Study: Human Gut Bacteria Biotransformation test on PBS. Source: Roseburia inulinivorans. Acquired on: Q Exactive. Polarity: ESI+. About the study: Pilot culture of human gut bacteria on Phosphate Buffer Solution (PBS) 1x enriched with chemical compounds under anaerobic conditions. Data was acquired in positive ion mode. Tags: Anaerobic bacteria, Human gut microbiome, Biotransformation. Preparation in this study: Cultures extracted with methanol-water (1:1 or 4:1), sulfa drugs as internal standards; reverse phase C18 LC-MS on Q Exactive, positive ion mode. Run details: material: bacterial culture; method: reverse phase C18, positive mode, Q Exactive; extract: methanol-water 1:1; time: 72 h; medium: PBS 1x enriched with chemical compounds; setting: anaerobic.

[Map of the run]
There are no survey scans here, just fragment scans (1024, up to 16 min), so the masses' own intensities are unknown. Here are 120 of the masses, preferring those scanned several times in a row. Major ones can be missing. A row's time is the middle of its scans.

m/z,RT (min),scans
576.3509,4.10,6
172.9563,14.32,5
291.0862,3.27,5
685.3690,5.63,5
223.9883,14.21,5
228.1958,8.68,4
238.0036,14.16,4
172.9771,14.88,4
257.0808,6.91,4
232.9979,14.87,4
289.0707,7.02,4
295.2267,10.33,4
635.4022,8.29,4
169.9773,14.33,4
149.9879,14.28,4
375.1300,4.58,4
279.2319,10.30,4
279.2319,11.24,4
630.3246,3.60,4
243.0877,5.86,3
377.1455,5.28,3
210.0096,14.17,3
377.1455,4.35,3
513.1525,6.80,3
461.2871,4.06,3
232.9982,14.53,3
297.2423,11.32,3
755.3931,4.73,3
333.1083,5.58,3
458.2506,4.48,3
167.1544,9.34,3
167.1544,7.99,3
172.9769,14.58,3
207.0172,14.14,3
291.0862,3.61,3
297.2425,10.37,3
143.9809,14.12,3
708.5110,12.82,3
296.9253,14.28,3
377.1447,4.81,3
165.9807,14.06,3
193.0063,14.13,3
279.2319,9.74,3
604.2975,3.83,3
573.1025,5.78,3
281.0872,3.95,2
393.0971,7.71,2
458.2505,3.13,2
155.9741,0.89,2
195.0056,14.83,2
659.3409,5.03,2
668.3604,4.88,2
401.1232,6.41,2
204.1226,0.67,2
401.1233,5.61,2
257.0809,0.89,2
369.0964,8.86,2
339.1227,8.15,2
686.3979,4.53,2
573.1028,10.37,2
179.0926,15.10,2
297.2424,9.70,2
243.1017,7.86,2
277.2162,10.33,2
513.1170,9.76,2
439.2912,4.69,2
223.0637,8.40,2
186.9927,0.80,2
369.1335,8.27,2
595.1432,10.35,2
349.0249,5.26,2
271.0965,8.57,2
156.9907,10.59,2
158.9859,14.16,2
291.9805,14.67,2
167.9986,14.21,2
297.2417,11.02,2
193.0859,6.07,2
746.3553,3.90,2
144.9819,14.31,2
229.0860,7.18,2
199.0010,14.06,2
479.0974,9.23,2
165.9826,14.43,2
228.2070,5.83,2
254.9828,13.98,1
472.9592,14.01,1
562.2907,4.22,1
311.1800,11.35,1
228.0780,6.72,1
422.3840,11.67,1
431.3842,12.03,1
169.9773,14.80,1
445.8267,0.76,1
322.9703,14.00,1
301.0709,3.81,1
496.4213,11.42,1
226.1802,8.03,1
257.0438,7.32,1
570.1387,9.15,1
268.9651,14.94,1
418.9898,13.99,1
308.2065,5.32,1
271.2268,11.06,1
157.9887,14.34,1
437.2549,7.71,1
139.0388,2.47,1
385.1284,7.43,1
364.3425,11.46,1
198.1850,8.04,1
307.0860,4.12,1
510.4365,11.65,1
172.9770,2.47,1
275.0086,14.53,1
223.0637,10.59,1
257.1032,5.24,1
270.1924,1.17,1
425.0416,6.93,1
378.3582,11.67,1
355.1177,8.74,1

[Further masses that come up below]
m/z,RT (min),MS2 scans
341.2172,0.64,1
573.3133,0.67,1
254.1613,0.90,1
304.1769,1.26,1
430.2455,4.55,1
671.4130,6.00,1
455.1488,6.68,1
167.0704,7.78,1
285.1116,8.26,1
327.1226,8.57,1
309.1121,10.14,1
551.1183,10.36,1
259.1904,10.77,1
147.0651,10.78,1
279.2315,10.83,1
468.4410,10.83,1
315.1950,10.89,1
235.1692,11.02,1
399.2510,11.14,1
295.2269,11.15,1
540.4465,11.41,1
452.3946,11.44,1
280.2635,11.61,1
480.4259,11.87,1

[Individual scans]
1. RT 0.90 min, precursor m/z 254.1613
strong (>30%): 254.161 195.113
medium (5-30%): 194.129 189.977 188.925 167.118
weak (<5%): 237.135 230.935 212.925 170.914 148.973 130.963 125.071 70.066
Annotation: [M+H]+ of C11H19N5O2; a weak lead is Verpacamide A, NC(N)=NCCCC1NC(=O)C2CCCN2C1=O or something close to it. Confidence 0.69. Likely class: Carboxylic acids and derivatives.
Peaks:
- 167.118 = C9H15N2O+ (loss of C2H5N3O)
- 194.129 = C10H16N3O+ (loss of CH4N2O)
- 195.113 = C10H15N2O2+ (loss of CH5N3)
- 237.135 = C11H17N4O2+ (loss of NH3)
- 254.161 = precursor

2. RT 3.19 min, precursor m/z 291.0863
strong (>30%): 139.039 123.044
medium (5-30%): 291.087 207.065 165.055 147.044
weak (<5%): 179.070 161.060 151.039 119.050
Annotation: C15H14O6, seen as [M+H]+. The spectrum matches epicatechin, c1(O)cc(O)c2c(c1)OC(c1ccc(O)c(O)c1)C(O)C2 (MSI level 2). Could also be 3`,4,4`,5,7-Pentahydroxyflavan (Oc1cc(O)c2c(c1)OC(c1ccc(O)c(O)c1)CC2O).
Peaks:
- 119.050 = C8H7O+
- 123.044 = C7H7O2+
- 139.039 = C7H7O3+
- 147.044 = C9H7O2+
- 151.039 = C8H7O3+
- 161.060 = C10H9O2+
- 165.055 = C9H9O3+
- 179.070 = C10H11O3+
- 207.065 = C11H11O4+ (loss of C4H4O2)
- 291.087 = precursor

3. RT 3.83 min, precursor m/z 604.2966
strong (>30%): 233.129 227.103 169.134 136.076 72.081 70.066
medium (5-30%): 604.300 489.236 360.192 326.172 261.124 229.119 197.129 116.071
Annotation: Likely beta-casochemotide-1, CC(C)C(NC(=O)C1CCCN1C(=O)C(N)Cc1ccc(O)cc1)C(=O)NC(CCC(=O)O)C(=O)N1CCCC1C(=O)O or a close isomer (C29H41N5O9, [M+H]+). Confidence 0.76.
Peaks:
- 70.066 = C4H8N+
- 72.081 = C4H10N+
- 116.071 = C5H10NO2+
- 136.076 = C8H10NO+
- 169.134 = C9H17N2O+
- 197.129 = C10H17N2O2+
- 227.103 = C10H15N2O4+
- 229.119 = C10H17N2O4+
- 233.129 = C13H17N2O2+
- 261.124 = C14H17N2O3+
- 326.172 = C15H24N3O5+
- 360.192 = C19H26N3O4+
- 604.300 = precursor

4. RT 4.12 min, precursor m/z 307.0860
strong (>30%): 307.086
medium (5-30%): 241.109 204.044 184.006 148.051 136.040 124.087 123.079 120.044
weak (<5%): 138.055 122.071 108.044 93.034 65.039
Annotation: [M+H]+ of C13H14N4O3S, probably Cc1cc(C)nc(NS(=O)(=O)c2ccc(NC=O)cc2)n1. Confidence 0.73.
Peaks:
- 65.039 = C5H5+
- 93.034 = C6H5O+
- 108.044 = C6H6NO+
- 120.044 = C7H6NO+ (*c1ccc(NC=O)cc1)
- 122.071 = C6H8N3+ (*Nc1nc(C)cc(C)n1)
- 123.079 = C6H9N3+•
- 124.087 = C6H10N3+ (*Nc1nc(C)cc(C)n1)
- 136.040 = C7H6NO2+
- 138.055 = C7H8NO2+
- 148.051 = C7H6N3O+
- 184.006 = C7H6NO3S+ (*S(=O)(=O)c1ccc(NC=O)cc1)
- 204.044 = C6H10N3O3S+
- 241.109 = C13H13N4O+ (loss of H2O2S)
- 307.086 = precursor
Chance of each structure for C13H14N4O3S [M+H]+:
- Cc1cc(C)nc(NS(=O)(=O)c2ccc(NC=O)cc2)n1: 0.73
- not listed: 0.27

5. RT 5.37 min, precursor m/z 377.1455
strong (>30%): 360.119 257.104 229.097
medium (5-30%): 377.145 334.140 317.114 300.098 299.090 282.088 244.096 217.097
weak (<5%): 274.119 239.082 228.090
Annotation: [M+H]+ of C17H20N4O6, probably Riboflavin, Cc1cc2nc3c(=O)[nH]c(=O)nc-3n(CC(O)C(O)C(O)CO)c2cc1C. Confidence 0.83.
Peaks:
- 217.097 = C12H13N2O2+
- 229.097 = C13H13N2O2+
- 239.082 = C14H11N2O2+
- 244.096 = C12H12N4O2+•
- 257.104 = C13H13N4O2+ (*Cn1c2nc(=O)[nH]c(=O)c-2nc2cc(C)c(C)cc21)
- 274.119 = C14H16N3O3+
- 282.088 = C15H12N3O3+
- 300.098 = C15H14N3O4+ (loss of C2H7NO2)
- 317.114 = C16H17N2O5+ (loss of CH4N2O)
- 334.140 = C16H20N3O5+ (loss of HNCO)
- 360.119 = C17H18N3O6+ (loss of NH3)
- 377.145 = precursor
Chance of each structure for C17H20N4O6 [M+H]+:
- Riboflavin, Cc1cc2nc3c(=O)[nH]c(=O)nc-3n(CC(O)C(O)C(O)CO)c2cc1C: 0.83
- not listed: 0.17

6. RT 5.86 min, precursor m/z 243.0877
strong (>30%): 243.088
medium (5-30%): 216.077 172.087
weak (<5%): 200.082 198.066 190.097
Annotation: Putatively lumichrome (C12H10N4O2, [M+H]+): Cc1cc2nc3nc(O)nc(O)c3nc2cc1C.
Peaks:
- 172.087 = C10H10N3+ (loss of C2HNO2)
- 198.066 = C11H8N3O+ (loss of CH3NO)
- 200.082 = C11H10N3O+ (loss of HNCO)
- 216.077 = C11H10N3O2+ (loss of HCN)
- 243.088 = precursor

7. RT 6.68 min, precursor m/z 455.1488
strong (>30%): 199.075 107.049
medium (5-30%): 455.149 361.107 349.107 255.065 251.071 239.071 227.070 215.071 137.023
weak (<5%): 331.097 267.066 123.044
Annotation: epsilon-viniferin, C28H22O6, [M+H]+, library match (level 2). SMILES Oc1ccc(C=Cc2cc(O)cc3c2C(c2cc(O)cc(O)c2)C(c2ccc(O)cc2)O3)cc1.
Peaks:
- 107.049 = C7H7O+
- 123.044 = C7H7O2+
- 137.023 = C7H5O3+
- 199.075 = C13H11O2+
- 215.071 = C13H11O3+
- 227.070 = C14H11O3+
- 239.071 = C15H11O3+
- 251.071 = C16H11O3+
- 255.065 = C15H11O4+
- 267.066 = C16H11O4+
- 349.107 = C21H17O5+
- 361.107 = C22H17O5+ (loss of C6H6O)
- 455.149 = precursor

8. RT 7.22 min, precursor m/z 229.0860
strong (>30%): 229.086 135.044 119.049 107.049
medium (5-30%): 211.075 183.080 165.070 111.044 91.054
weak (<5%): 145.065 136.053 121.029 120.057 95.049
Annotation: [M+H]+ of C14H12O3, probably O=C1C=C(C=Cc2ccc(O)cc2)C=C(O)C1. Confidence 0.75.
Peaks:
- 91.054 = C7H7+ benzyl/tropylium
- 107.049 = C7H7O+
- 111.044 = C6H7O2+ (*C1=CC(=O)CC(O)=C1)
- 119.049 = C8H7O+ (*C=Cc1ccc(O)cc1)
- 121.029 = C7H5O2+
- 135.044 = C8H7O2+ (*C=CC1=CC(=O)CC(O)=C1)
- 165.070 = C13H9+ (loss of CH2O2 + H2O)
- 183.080 = C13H11O+ (loss of CH2O2)
- 211.075 = C14H11O2+ (loss of H2O)
- 229.086 = precursor
Chance of each structure for C14H12O3 [M+H]+:
- O=C1C=C(C=Cc2ccc(O)cc2)C=C(O)C1: 0.75
- not listed: 0.25

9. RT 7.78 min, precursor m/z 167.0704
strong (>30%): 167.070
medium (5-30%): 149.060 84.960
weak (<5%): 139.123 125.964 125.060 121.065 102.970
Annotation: [M+H]+ of C9H10O3, probably Paeonol, COc1ccc(C(C)=O)c(O)c1. Confidence 0.80.
Peaks:
- 121.065 = C8H9O+ (loss of CH2O2)
- 125.060 = C7H9O2+ (loss of C2H2O)
- 149.060 = C9H9O2+ (loss of H2O)
- 167.070 = precursor
Chance of each structure for C9H10O3 [M+H]+:
- Paeonol, COc1ccc(C(C)=O)c(O)c1: 0.80
- 2'-Hydroxy-5'-methoxyacetophenone, COc1ccc(O)c(C(C)=O)c1: 0.05
- COc1cccc(O)c1C(C)=O: 0.03
- not listed: 0.12

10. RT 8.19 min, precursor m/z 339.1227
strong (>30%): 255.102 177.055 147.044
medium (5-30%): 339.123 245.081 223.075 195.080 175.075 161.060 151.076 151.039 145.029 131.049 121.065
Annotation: Demethoxycurcumin, C20H18O5, [M+H]+, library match (level 2). SMILES COc1cc(C=CC(=O)CC(=O)C=Cc2ccc(O)cc2)ccc1O.
Peaks:
- 121.065 = C8H9O+ (*C=Cc1ccc(O)cc1)
- 131.049 = C9H7O+
- 145.029 = C9H5O2+
- 147.044 = C9H7O2+ coumaroyl acylium
- 151.039 = C8H7O3+
- 151.076 = C9H11O2+
- 161.060 = C10H9O2+ (*CC(=O)C=Cc1ccc(O)cc1)
- 175.075 = C11H11O2+
- 177.055 = C10H9O3+ feruloyl acylium
- 223.075 = C15H11O2+
- 255.102 = C16H15O3+ (loss of C4H4O2)
- 339.123 = precursor

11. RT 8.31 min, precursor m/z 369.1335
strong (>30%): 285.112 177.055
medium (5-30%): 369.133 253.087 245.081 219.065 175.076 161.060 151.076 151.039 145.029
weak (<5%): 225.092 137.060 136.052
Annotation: C21H20O6, seen as [M+H]+. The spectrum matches curcumin, COc1cc(C=CC(=O)CC(=O)C=Cc2ccc(O)c(OC)c2)ccc1O (MSI level 2). The isomer COc1ccc(C=CC(=O)CC(=O)C=Cc2cccc(O)c2OC)cc1O fits about as well.
Peaks:
- 137.060 = C8H9O2+
- 145.029 = C9H5O2+
- 151.039 = C8H7O3+
- 151.076 = C9H11O2+
- 161.060 = C10H9O2+
- 175.076 = C11H11O2+
- 177.055 = C10H9O3+
- 219.065 = C12H11O4+
- 225.092 = C15H13O2+
- 245.081 = C14H13O4+
- 253.087 = C16H13O3+
- 285.112 = C17H17O4+ (loss of C4H4O2)
- 369.133 = precursor

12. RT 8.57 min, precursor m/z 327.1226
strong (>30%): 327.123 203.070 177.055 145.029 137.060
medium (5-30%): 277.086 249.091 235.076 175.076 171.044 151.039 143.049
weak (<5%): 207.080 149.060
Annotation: Tentatively 1,5-Bis(4-hydroxy-3-methoxyphenyl)-1,4-pentadien-3-one, COc1cc(C=CC(=O)C=Cc2ccc(O)c(OC)c2)ccc1O (C19H18O5, [M+H]+). Confidence 0.61.
Peaks:
- 137.060 = C8H9O2+
- 143.049 = C10H7O+
- 145.029 = C9H5O2+
- 149.060 = C9H9O2+
- 151.039 = C8H7O3+
- 171.044 = C11H7O2+
- 175.076 = C11H11O2+
- 177.055 = C10H9O3+
- 203.070 = C12H11O3+
- 207.080 = C15H11O+
- 235.076 = C16H11O2+ (loss of C3H8O3)
- 249.091 = C17H13O2+ (loss of C2H6O3)
- 277.086 = C18H13O3+
- 327.123 = precursor
Chance of each structure for C19H18O5 [M+H]+:
- 1,5-Bis(4-hydroxy-3-methoxyphenyl)-1,4-pentadien-3-one, COc1cc(C=CC(=O)C=Cc2ccc(O)c(OC)c2)ccc1O: 0.61
- 1,5-bis(2-hydroxy-5-methoxyphenyl)penta-1,4-dien-3-one, COc1ccc(O)c(C=CC(=O)C=Cc2cc(OC)ccc2O)c1: 0.09
- not listed: 0.30

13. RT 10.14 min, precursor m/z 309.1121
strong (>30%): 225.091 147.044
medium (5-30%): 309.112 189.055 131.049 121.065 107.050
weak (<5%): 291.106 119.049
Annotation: Bisdemethoxycurcumin, C19H16O4, [M+H]+, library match (level 2). SMILES O=C(C=Cc1ccc(O)cc1)CC(=O)C=Cc1ccc(O)cc1 Ambiguous: 5-hydroxy-1,7-bis(4-hydroxyphenyl)hepta-1,4,6-trien-3-one (O=C(C=Cc1ccc(O)cc1)C=C(O)C=Cc1ccc(O)cc1) fits too.
Peaks:
- 107.050 = C7H7O+
- 119.049 = C8H7O+
- 121.065 = C8H9O+
- 131.049 = C9H7O+
- 147.044 = C9H7O2+
- 189.055 = C11H9O3+
- 225.091 = C15H13O2+ (loss of C4H4O2)
- 309.112 = precursor

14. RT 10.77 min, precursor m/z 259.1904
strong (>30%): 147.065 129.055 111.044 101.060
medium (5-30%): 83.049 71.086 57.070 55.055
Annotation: Likely Mono(2-ethylhexyl) adipate, CCCCC(CC)COC(=O)CCCCC(=O)O or a close isomer (C14H26O4, [M+H]+). Confidence 0.83.
Peaks:
- 55.055 = C4H7+
- 57.070 = C4H9+
- 71.086 = C5H11+
- 83.049 = C5H7O+
- 101.060 = C5H9O2+
- 111.044 = C6H7O2+
- 129.055 = C6H9O3+
- 147.065 = C6H11O4+
Chance of each structure for C14H26O4 [M+H]+:
- Mono(2-ethylhexyl) adipate, CCCCC(CC)COC(=O)CCCCC(=O)O: 0.40
- Diisobutyl adipate, CC(C)COC(=O)CCCCC(=O)OCC(C)C: 0.04
- not listed: 0.56

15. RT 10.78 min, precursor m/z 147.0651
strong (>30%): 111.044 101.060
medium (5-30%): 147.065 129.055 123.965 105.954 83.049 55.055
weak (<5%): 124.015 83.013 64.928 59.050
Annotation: [M+H]+, C6H10O4, O=C(O)CCCCC(=O)O, adipic acid [level 2].
Peaks:
- 55.055 = C4H7+ (loss of C2H4O4)
- 59.050 = C3H7O+ (loss of C3H4O3)
- 83.049 = C5H7O+ (loss of CH2O2 + H2O)
- 101.060 = C5H9O2+ (loss of CH2O2)
- 111.044 = C6H7O2+ (loss of 2 H2O)
- 129.055 = C6H9O3+ (loss of H2O)
- 147.065 = precursor

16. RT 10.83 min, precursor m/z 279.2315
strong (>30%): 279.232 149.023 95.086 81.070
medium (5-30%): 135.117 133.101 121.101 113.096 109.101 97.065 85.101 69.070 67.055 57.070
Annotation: Tentatively the lipid FA 18:2;O (C18H32O3, [M+H-H2O]+). Confidence 0.53.
Peaks:
- 57.070 = C4H9+
- 67.055 = C5H7+
- 69.070 = C5H9+
- 81.070 = C6H9+
- 85.101 = C6H13+
- 95.086 = C7H11+
- 97.065 = C6H9O+
- 109.101 = C8H13+
- 113.096 = C7H13O+
- 121.101 = C9H13+
- 133.101 = C10H13+
- 135.117 = C10H15+
- 279.232 = precursor

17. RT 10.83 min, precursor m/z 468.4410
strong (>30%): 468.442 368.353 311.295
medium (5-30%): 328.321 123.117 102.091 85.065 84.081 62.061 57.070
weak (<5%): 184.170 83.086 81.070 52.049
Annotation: Likely CCCCCCCCCCCCCCCCCC(=O)OCCN1C(C)(C)CC(O)CC1(C)C or a close isomer (C29H57NO3, [M+H]+). Confidence 0.72. Likely class: Fatty Acyls.
Peaks:
- 57.070 = C4H9+
- 62.061 = C2H8NO+
- 81.070 = C6H9+
- 84.081 = C5H10N+
- 85.065 = C5H9O+
- 102.091 = C5H12NO+
- 123.117 = C9H15+
- 311.295 = C20H39O2+
- 328.321 = C20H42NO2+
- 368.353 = C23H46NO2+
- 468.442 = precursor

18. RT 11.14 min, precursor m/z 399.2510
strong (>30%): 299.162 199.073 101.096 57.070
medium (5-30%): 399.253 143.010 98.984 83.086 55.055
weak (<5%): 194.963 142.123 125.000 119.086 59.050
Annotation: Tri(butoxyethyl)phosphate, CCCCOCCOP(=O)(OCCOCCCC)OCCOCCCC; C18H39O7P, [M+H]+. No standard was run. Confidence 0.97.
Peaks:
- 55.055 = C4H7+
- 57.070 = C4H9+ (*CCCC)
- 83.086 = C6H11+
- 98.984 = H4O4P+
- 101.096 = C6H13O+ (*CCOCCCC)
- 119.086 = C9H11+
- 143.010 = C2H8O5P+
- 199.073 = C6H16O5P+
- 299.162 = C12H28O6P+ (*OP(=O)(OCCOCCCC)OCCOCCCC)
- 399.253 = precursor
Chance of each structure for C18H39O7P [M+H]+:
- Tri(butoxyethyl)phosphate, CCCCOCCOP(=O)(OCCOCCCC)OCCOCCCC: 0.97
- not listed: 0.03

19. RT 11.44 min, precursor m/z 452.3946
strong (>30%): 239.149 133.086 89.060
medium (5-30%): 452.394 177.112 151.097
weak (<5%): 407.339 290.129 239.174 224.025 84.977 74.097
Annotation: Likely CCCCCCCCCCCCCCOCCOCCOCCOCCOCCO or a close isomer (C24H50O6, [M+NH4]+). Confidence 0.74. Likely class: Organooxygen compounds.
Peaks:
- 151.097 = C6H15O4+
- 239.149 = C10H23O6+
- 452.394 = precursor

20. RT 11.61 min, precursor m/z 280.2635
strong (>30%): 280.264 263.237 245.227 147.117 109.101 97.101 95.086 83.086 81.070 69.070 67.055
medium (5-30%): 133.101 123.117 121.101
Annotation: Tentatively the lipid FA 18:2 amide (C18H33NO, [M+H]+). Confidence 0.66.
Peaks:
- 67.055 = C5H7+
- 69.070 = C5H9+
- 81.070 = C6H9+
- 83.086 = C6H11+
- 95.086 = C7H11+
- 97.101 = C7H13+
- 109.101 = C8H13+
- 121.101 = C9H13+
- 123.117 = C9H15+
- 133.101 = C10H13+
- 147.117 = C11H15+
- 245.227 = C18H29+ (loss of H2O + NH3)
- 263.237 = C18H31O+ (loss of NH3)
- 280.264 = precursor

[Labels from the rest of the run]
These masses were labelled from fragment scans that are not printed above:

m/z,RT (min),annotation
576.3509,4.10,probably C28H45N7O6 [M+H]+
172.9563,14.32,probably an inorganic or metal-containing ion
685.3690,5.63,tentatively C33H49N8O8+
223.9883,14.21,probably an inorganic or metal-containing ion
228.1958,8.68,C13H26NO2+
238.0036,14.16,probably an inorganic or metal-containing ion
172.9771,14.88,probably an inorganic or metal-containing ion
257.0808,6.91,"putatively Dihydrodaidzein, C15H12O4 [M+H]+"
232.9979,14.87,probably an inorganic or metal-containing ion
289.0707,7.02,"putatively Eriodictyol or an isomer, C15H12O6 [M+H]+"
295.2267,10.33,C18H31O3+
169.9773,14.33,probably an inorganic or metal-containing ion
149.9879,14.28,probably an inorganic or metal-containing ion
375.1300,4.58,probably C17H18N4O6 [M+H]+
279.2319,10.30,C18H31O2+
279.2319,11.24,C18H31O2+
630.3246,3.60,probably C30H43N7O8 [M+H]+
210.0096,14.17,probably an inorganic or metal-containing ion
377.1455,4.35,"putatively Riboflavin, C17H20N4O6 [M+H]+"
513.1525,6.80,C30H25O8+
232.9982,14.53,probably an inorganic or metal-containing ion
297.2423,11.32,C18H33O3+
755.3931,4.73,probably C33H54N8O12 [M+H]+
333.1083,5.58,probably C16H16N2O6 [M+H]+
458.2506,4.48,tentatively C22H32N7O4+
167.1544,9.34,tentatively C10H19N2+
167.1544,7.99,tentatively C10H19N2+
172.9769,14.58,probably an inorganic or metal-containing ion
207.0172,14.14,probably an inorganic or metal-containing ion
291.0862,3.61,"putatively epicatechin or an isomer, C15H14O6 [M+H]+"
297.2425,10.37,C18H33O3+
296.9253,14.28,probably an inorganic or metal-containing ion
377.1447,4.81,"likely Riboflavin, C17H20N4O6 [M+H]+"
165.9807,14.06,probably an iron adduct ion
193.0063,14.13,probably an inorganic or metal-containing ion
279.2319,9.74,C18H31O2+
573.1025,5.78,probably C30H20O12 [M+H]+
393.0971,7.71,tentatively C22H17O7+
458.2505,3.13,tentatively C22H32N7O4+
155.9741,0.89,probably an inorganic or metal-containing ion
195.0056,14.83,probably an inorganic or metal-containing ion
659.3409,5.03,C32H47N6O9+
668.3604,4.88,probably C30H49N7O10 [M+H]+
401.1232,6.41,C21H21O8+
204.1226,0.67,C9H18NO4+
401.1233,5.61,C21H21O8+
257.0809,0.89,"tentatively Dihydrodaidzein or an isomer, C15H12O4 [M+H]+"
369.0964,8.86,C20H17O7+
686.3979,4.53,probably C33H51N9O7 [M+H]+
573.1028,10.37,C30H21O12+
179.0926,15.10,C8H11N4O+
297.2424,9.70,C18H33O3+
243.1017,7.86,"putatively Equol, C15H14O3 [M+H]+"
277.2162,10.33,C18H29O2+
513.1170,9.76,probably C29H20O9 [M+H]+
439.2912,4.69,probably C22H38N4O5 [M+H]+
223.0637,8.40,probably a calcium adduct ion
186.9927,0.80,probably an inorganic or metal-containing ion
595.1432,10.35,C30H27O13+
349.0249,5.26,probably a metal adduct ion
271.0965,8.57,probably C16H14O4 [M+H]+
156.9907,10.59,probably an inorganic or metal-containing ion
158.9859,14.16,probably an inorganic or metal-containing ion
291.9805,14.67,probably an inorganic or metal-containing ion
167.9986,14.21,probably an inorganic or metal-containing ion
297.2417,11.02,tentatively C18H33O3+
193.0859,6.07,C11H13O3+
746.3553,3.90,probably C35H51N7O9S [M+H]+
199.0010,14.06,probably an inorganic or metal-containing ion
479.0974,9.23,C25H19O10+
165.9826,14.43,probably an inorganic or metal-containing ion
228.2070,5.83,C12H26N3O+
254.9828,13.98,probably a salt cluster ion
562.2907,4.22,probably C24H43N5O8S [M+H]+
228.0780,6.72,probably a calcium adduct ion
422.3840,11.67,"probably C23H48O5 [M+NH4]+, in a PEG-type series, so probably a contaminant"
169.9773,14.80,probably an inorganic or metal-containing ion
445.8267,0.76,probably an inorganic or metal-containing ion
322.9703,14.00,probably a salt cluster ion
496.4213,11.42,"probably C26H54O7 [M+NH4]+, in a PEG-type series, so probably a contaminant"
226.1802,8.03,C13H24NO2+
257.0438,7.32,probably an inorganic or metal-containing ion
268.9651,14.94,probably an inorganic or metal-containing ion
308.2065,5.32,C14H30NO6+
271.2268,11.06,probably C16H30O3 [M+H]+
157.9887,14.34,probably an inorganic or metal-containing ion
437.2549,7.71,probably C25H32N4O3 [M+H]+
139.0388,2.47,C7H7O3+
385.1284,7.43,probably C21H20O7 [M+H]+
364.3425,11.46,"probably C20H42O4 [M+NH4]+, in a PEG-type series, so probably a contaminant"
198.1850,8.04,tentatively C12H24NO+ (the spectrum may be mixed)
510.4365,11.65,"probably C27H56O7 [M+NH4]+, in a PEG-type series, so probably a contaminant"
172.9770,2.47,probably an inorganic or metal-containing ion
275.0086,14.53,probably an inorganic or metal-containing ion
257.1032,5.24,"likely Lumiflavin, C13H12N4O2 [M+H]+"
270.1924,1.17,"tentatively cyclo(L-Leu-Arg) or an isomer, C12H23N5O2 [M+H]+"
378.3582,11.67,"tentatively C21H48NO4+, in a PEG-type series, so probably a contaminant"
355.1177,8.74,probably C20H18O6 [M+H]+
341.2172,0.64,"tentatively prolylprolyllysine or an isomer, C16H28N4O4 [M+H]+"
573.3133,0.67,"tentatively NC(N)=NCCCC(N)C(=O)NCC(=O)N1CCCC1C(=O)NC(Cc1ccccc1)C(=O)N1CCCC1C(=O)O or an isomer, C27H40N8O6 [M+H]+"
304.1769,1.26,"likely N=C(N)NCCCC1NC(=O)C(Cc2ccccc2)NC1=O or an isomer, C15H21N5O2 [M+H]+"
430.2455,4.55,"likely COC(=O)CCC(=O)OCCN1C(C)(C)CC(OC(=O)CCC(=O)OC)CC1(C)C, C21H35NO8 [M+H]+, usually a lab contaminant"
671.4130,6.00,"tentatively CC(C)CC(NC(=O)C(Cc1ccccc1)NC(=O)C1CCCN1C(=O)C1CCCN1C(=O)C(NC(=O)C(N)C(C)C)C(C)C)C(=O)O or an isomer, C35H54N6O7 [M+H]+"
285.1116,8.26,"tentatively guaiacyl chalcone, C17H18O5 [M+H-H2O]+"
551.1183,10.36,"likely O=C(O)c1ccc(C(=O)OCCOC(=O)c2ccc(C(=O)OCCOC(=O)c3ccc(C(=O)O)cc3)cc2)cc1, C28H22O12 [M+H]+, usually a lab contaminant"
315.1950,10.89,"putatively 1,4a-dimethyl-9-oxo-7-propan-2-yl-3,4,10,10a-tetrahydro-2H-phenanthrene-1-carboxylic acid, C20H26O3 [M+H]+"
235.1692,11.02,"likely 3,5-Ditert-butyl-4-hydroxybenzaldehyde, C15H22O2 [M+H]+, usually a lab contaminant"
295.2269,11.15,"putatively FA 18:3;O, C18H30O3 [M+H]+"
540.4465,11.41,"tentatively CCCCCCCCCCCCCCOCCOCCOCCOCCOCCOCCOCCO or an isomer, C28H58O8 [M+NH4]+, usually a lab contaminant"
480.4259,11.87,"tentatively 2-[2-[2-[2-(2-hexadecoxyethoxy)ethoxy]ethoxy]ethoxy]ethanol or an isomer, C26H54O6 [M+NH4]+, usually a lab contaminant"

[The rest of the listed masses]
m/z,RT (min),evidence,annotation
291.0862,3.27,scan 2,"putatively epicatechin or an isomer, C15H14O6 [M+H]+"
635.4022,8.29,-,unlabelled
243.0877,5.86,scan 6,"putatively lumichrome, C12H10N4O2 [M+H]+"
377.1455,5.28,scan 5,"likely Riboflavin, C17H20N4O6 [M+H]+"
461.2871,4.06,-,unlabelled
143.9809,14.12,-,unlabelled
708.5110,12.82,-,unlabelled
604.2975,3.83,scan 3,"likely beta-casochemotide-1 or an isomer, C29H41N5O9 [M+H]+"
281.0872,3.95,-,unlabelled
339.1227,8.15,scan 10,"putatively Demethoxycurcumin, C20H18O5 [M+H]+"
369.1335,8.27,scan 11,"putatively curcumin or an isomer, C21H20O6 [M+H]+"
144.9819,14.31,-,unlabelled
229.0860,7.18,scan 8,"likely O=C1C=C(C=Cc2ccc(O)cc2)C=C(O)C1, C14H12O3 [M+H]+"
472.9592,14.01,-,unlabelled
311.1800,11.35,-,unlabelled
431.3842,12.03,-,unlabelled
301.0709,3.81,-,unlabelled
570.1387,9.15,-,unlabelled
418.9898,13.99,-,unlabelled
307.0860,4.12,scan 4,"likely Cc1cc(C)nc(NS(=O)(=O)c2ccc(NC=O)cc2)n1, C13H14N4O3S [M+H]+"
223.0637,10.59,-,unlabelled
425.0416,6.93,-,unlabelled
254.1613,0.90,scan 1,"tentatively Verpacamide A or an isomer, C11H19N5O2 [M+H]+"
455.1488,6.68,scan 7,"putatively epsilon-viniferin, C28H22O6 [M+H]+"
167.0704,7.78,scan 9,"likely Paeonol, C9H10O3 [M+H]+"
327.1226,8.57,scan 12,"tentatively 1,5-Bis(4-hydroxy-3-methoxyphenyl)-1,4-pentadien-3-one, C19H18O5 [M+H]+"
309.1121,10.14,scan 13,"putatively Bisdemethoxycurcumin or an isomer, C19H16O4 [M+H]+"
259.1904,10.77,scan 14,"likely Mono(2-ethylhexyl) adipate or an isomer, C14H26O4 [M+H]+, usually a lab contaminant"
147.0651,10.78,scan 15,"putatively adipic acid, C6H10O4 [M+H]+"
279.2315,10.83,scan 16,"tentatively FA 18:2;O, C18H32O3 [M+H-H2O]+"
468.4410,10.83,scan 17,"likely CCCCCCCCCCCCCCCCCC(=O)OCCN1C(C)(C)CC(O)CC1(C)C or an isomer, C29H57NO3 [M+H]+, usually a lab contaminant"
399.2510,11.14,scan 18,"Tri(butoxyethyl)phosphate, C18H39O7P [M+H]+, usually a lab contaminant"
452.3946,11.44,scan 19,"likely CCCCCCCCCCCCCCOCCOCCOCCOCCOCCO or an isomer, C24H50O6 [M+NH4]+, usually a lab contaminant"
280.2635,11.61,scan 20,"tentatively FA 18:2 amide, C18H33NO [M+H]+"

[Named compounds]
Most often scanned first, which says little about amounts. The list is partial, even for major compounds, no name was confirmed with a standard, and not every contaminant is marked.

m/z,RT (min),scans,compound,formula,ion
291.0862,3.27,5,putatively epicatechin or an isomer,C15H14O6,[M+H]+
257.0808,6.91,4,putatively Dihydrodaidzein,C15H12O4,[M+H]+
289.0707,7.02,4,putatively Eriodictyol or an isomer,C15H12O6,[M+H]+
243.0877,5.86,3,putatively lumichrome,C12H10N4O2,[M+H]+
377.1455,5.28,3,likely Riboflavin,C17H20N4O6,[M+H]+
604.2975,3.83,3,likely beta-casochemotide-1 or an isomer,C29H41N5O9,[M+H]+
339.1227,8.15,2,putatively Demethoxycurcumin,C20H18O5,[M+H]+
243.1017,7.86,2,putatively Equol,C15H14O3,[M+H]+
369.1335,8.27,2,putatively curcumin or an isomer,C21H20O6,[M+H]+
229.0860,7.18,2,likely O=C1C=C(C=Cc2ccc(O)cc2)C=C(O)C1,C14H12O3,[M+H]+
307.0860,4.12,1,likely Cc1cc(C)nc(NS(=O)(=O)c2ccc(NC=O)cc2)n1,C13H14N4O3S,[M+H]+
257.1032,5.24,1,likely Lumiflavin,C13H12N4O2,[M+H]+
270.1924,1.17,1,tentatively cyclo(L-Leu-Arg) or an isomer,C12H23N5O2,[M+H]+
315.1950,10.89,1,"putatively 1,4a-dimethyl-9-oxo-7-propan-2-yl-3,4,10,10a-tetrahydro-2H-phenanthrene-1-carboxylic acid",C20H26O3,[M+H]+
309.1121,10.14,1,putatively Bisdemethoxycurcumin or an isomer,C19H16O4,[M+H]+
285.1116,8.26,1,tentatively guaiacyl chalcone,C17H18O5,[M+H-H2O]+
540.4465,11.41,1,"tentatively CCCCCCCCCCCCCCOCCOCCOCCOCCOCCOCCOCCO or an isomer, usually a lab contaminant",C28H58O8,[M+NH4]+
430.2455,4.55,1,"likely COC(=O)CCC(=O)OCCN1C(C)(C)CC(OC(=O)CCC(=O)OC)CC1(C)C, usually a lab contaminant",C21H35NO8,[M+H]+
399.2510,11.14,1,"Tri(butoxyethyl)phosphate, usually a lab contaminant",C18H39O7P,[M+H]+
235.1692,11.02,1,"likely 3,5-Ditert-butyl-4-hydroxybenzaldehyde, usually a lab contaminant",C15H22O2,[M+H]+
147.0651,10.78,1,putatively adipic acid,C6H10O4,[M+H]+
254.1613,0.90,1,tentatively Verpacamide A or an isomer,C11H19N5O2,[M+H]+
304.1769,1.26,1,likely N=C(N)NCCCC1NC(=O)C(Cc2ccccc2)NC1=O or an isomer,C15H21N5O2,[M+H]+
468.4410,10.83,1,"likely CCCCCCCCCCCCCCCCCC(=O)OCCN1C(C)(C)CC(O)CC1(C)C or an isomer, usually a lab contaminant",C29H57NO3,[M+H]+
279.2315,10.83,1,tentatively FA 18:2;O,C18H32O3,[M+H-H2O]+
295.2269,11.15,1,putatively FA 18:3;O,C18H30O3,[M+H]+
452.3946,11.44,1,"likely CCCCCCCCCCCCCCOCCOCCOCCOCCOCCO or an isomer, usually a lab contaminant",C24H50O6,[M+NH4]+
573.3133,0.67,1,tentatively NC(N)=NCCCC(N)C(=O)NCC(=O)N1CCCC1C(=O)NC(Cc1ccccc1)C(=O)N1CCCC1C(=O)O or an isomer,C27H40N8O6,[M+H]+
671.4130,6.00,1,tentatively CC(C)CC(NC(=O)C(Cc1ccccc1)NC(=O)C1CCCN1C(=O)C1CCCN1C(=O)C(NC(=O)C(N)C(C)C)C(C)C)C(=O)O or an isomer,C35H54N6O7,[M+H]+
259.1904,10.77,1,"likely Mono(2-ethylhexyl) adipate or an isomer, usually a lab contaminant",C14H26O4,[M+H]+
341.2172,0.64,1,tentatively prolylprolyllysine or an isomer,C16H28N4O4,[M+H]+
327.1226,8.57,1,"tentatively 1,5-Bis(4-hydroxy-3-methoxyphenyl)-1,4-pentadien-3-one",C19H18O5,[M+H]+
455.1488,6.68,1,putatively epsilon-viniferin,C28H22O6,[M+H]+
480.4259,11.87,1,"tentatively 2-[2-[2-[2-(2-hexadecoxyethoxy)ethoxy]ethoxy]ethoxy]ethanol or an isomer, usually a lab contaminant",C26H54O6,[M+NH4]+
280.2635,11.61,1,tentatively FA 18:2 amide,C18H33NO,[M+H]+
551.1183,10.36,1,"likely O=C(O)c1ccc(C(=O)OCCOC(=O)c2ccc(C(=O)OCCOC(=O)c3ccc(C(=O)O)cc3)cc2)cc1, usually a lab contaminant",C28H22O12,[M+H]+
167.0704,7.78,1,likely Paeonol,C9H10O3,[M+H]+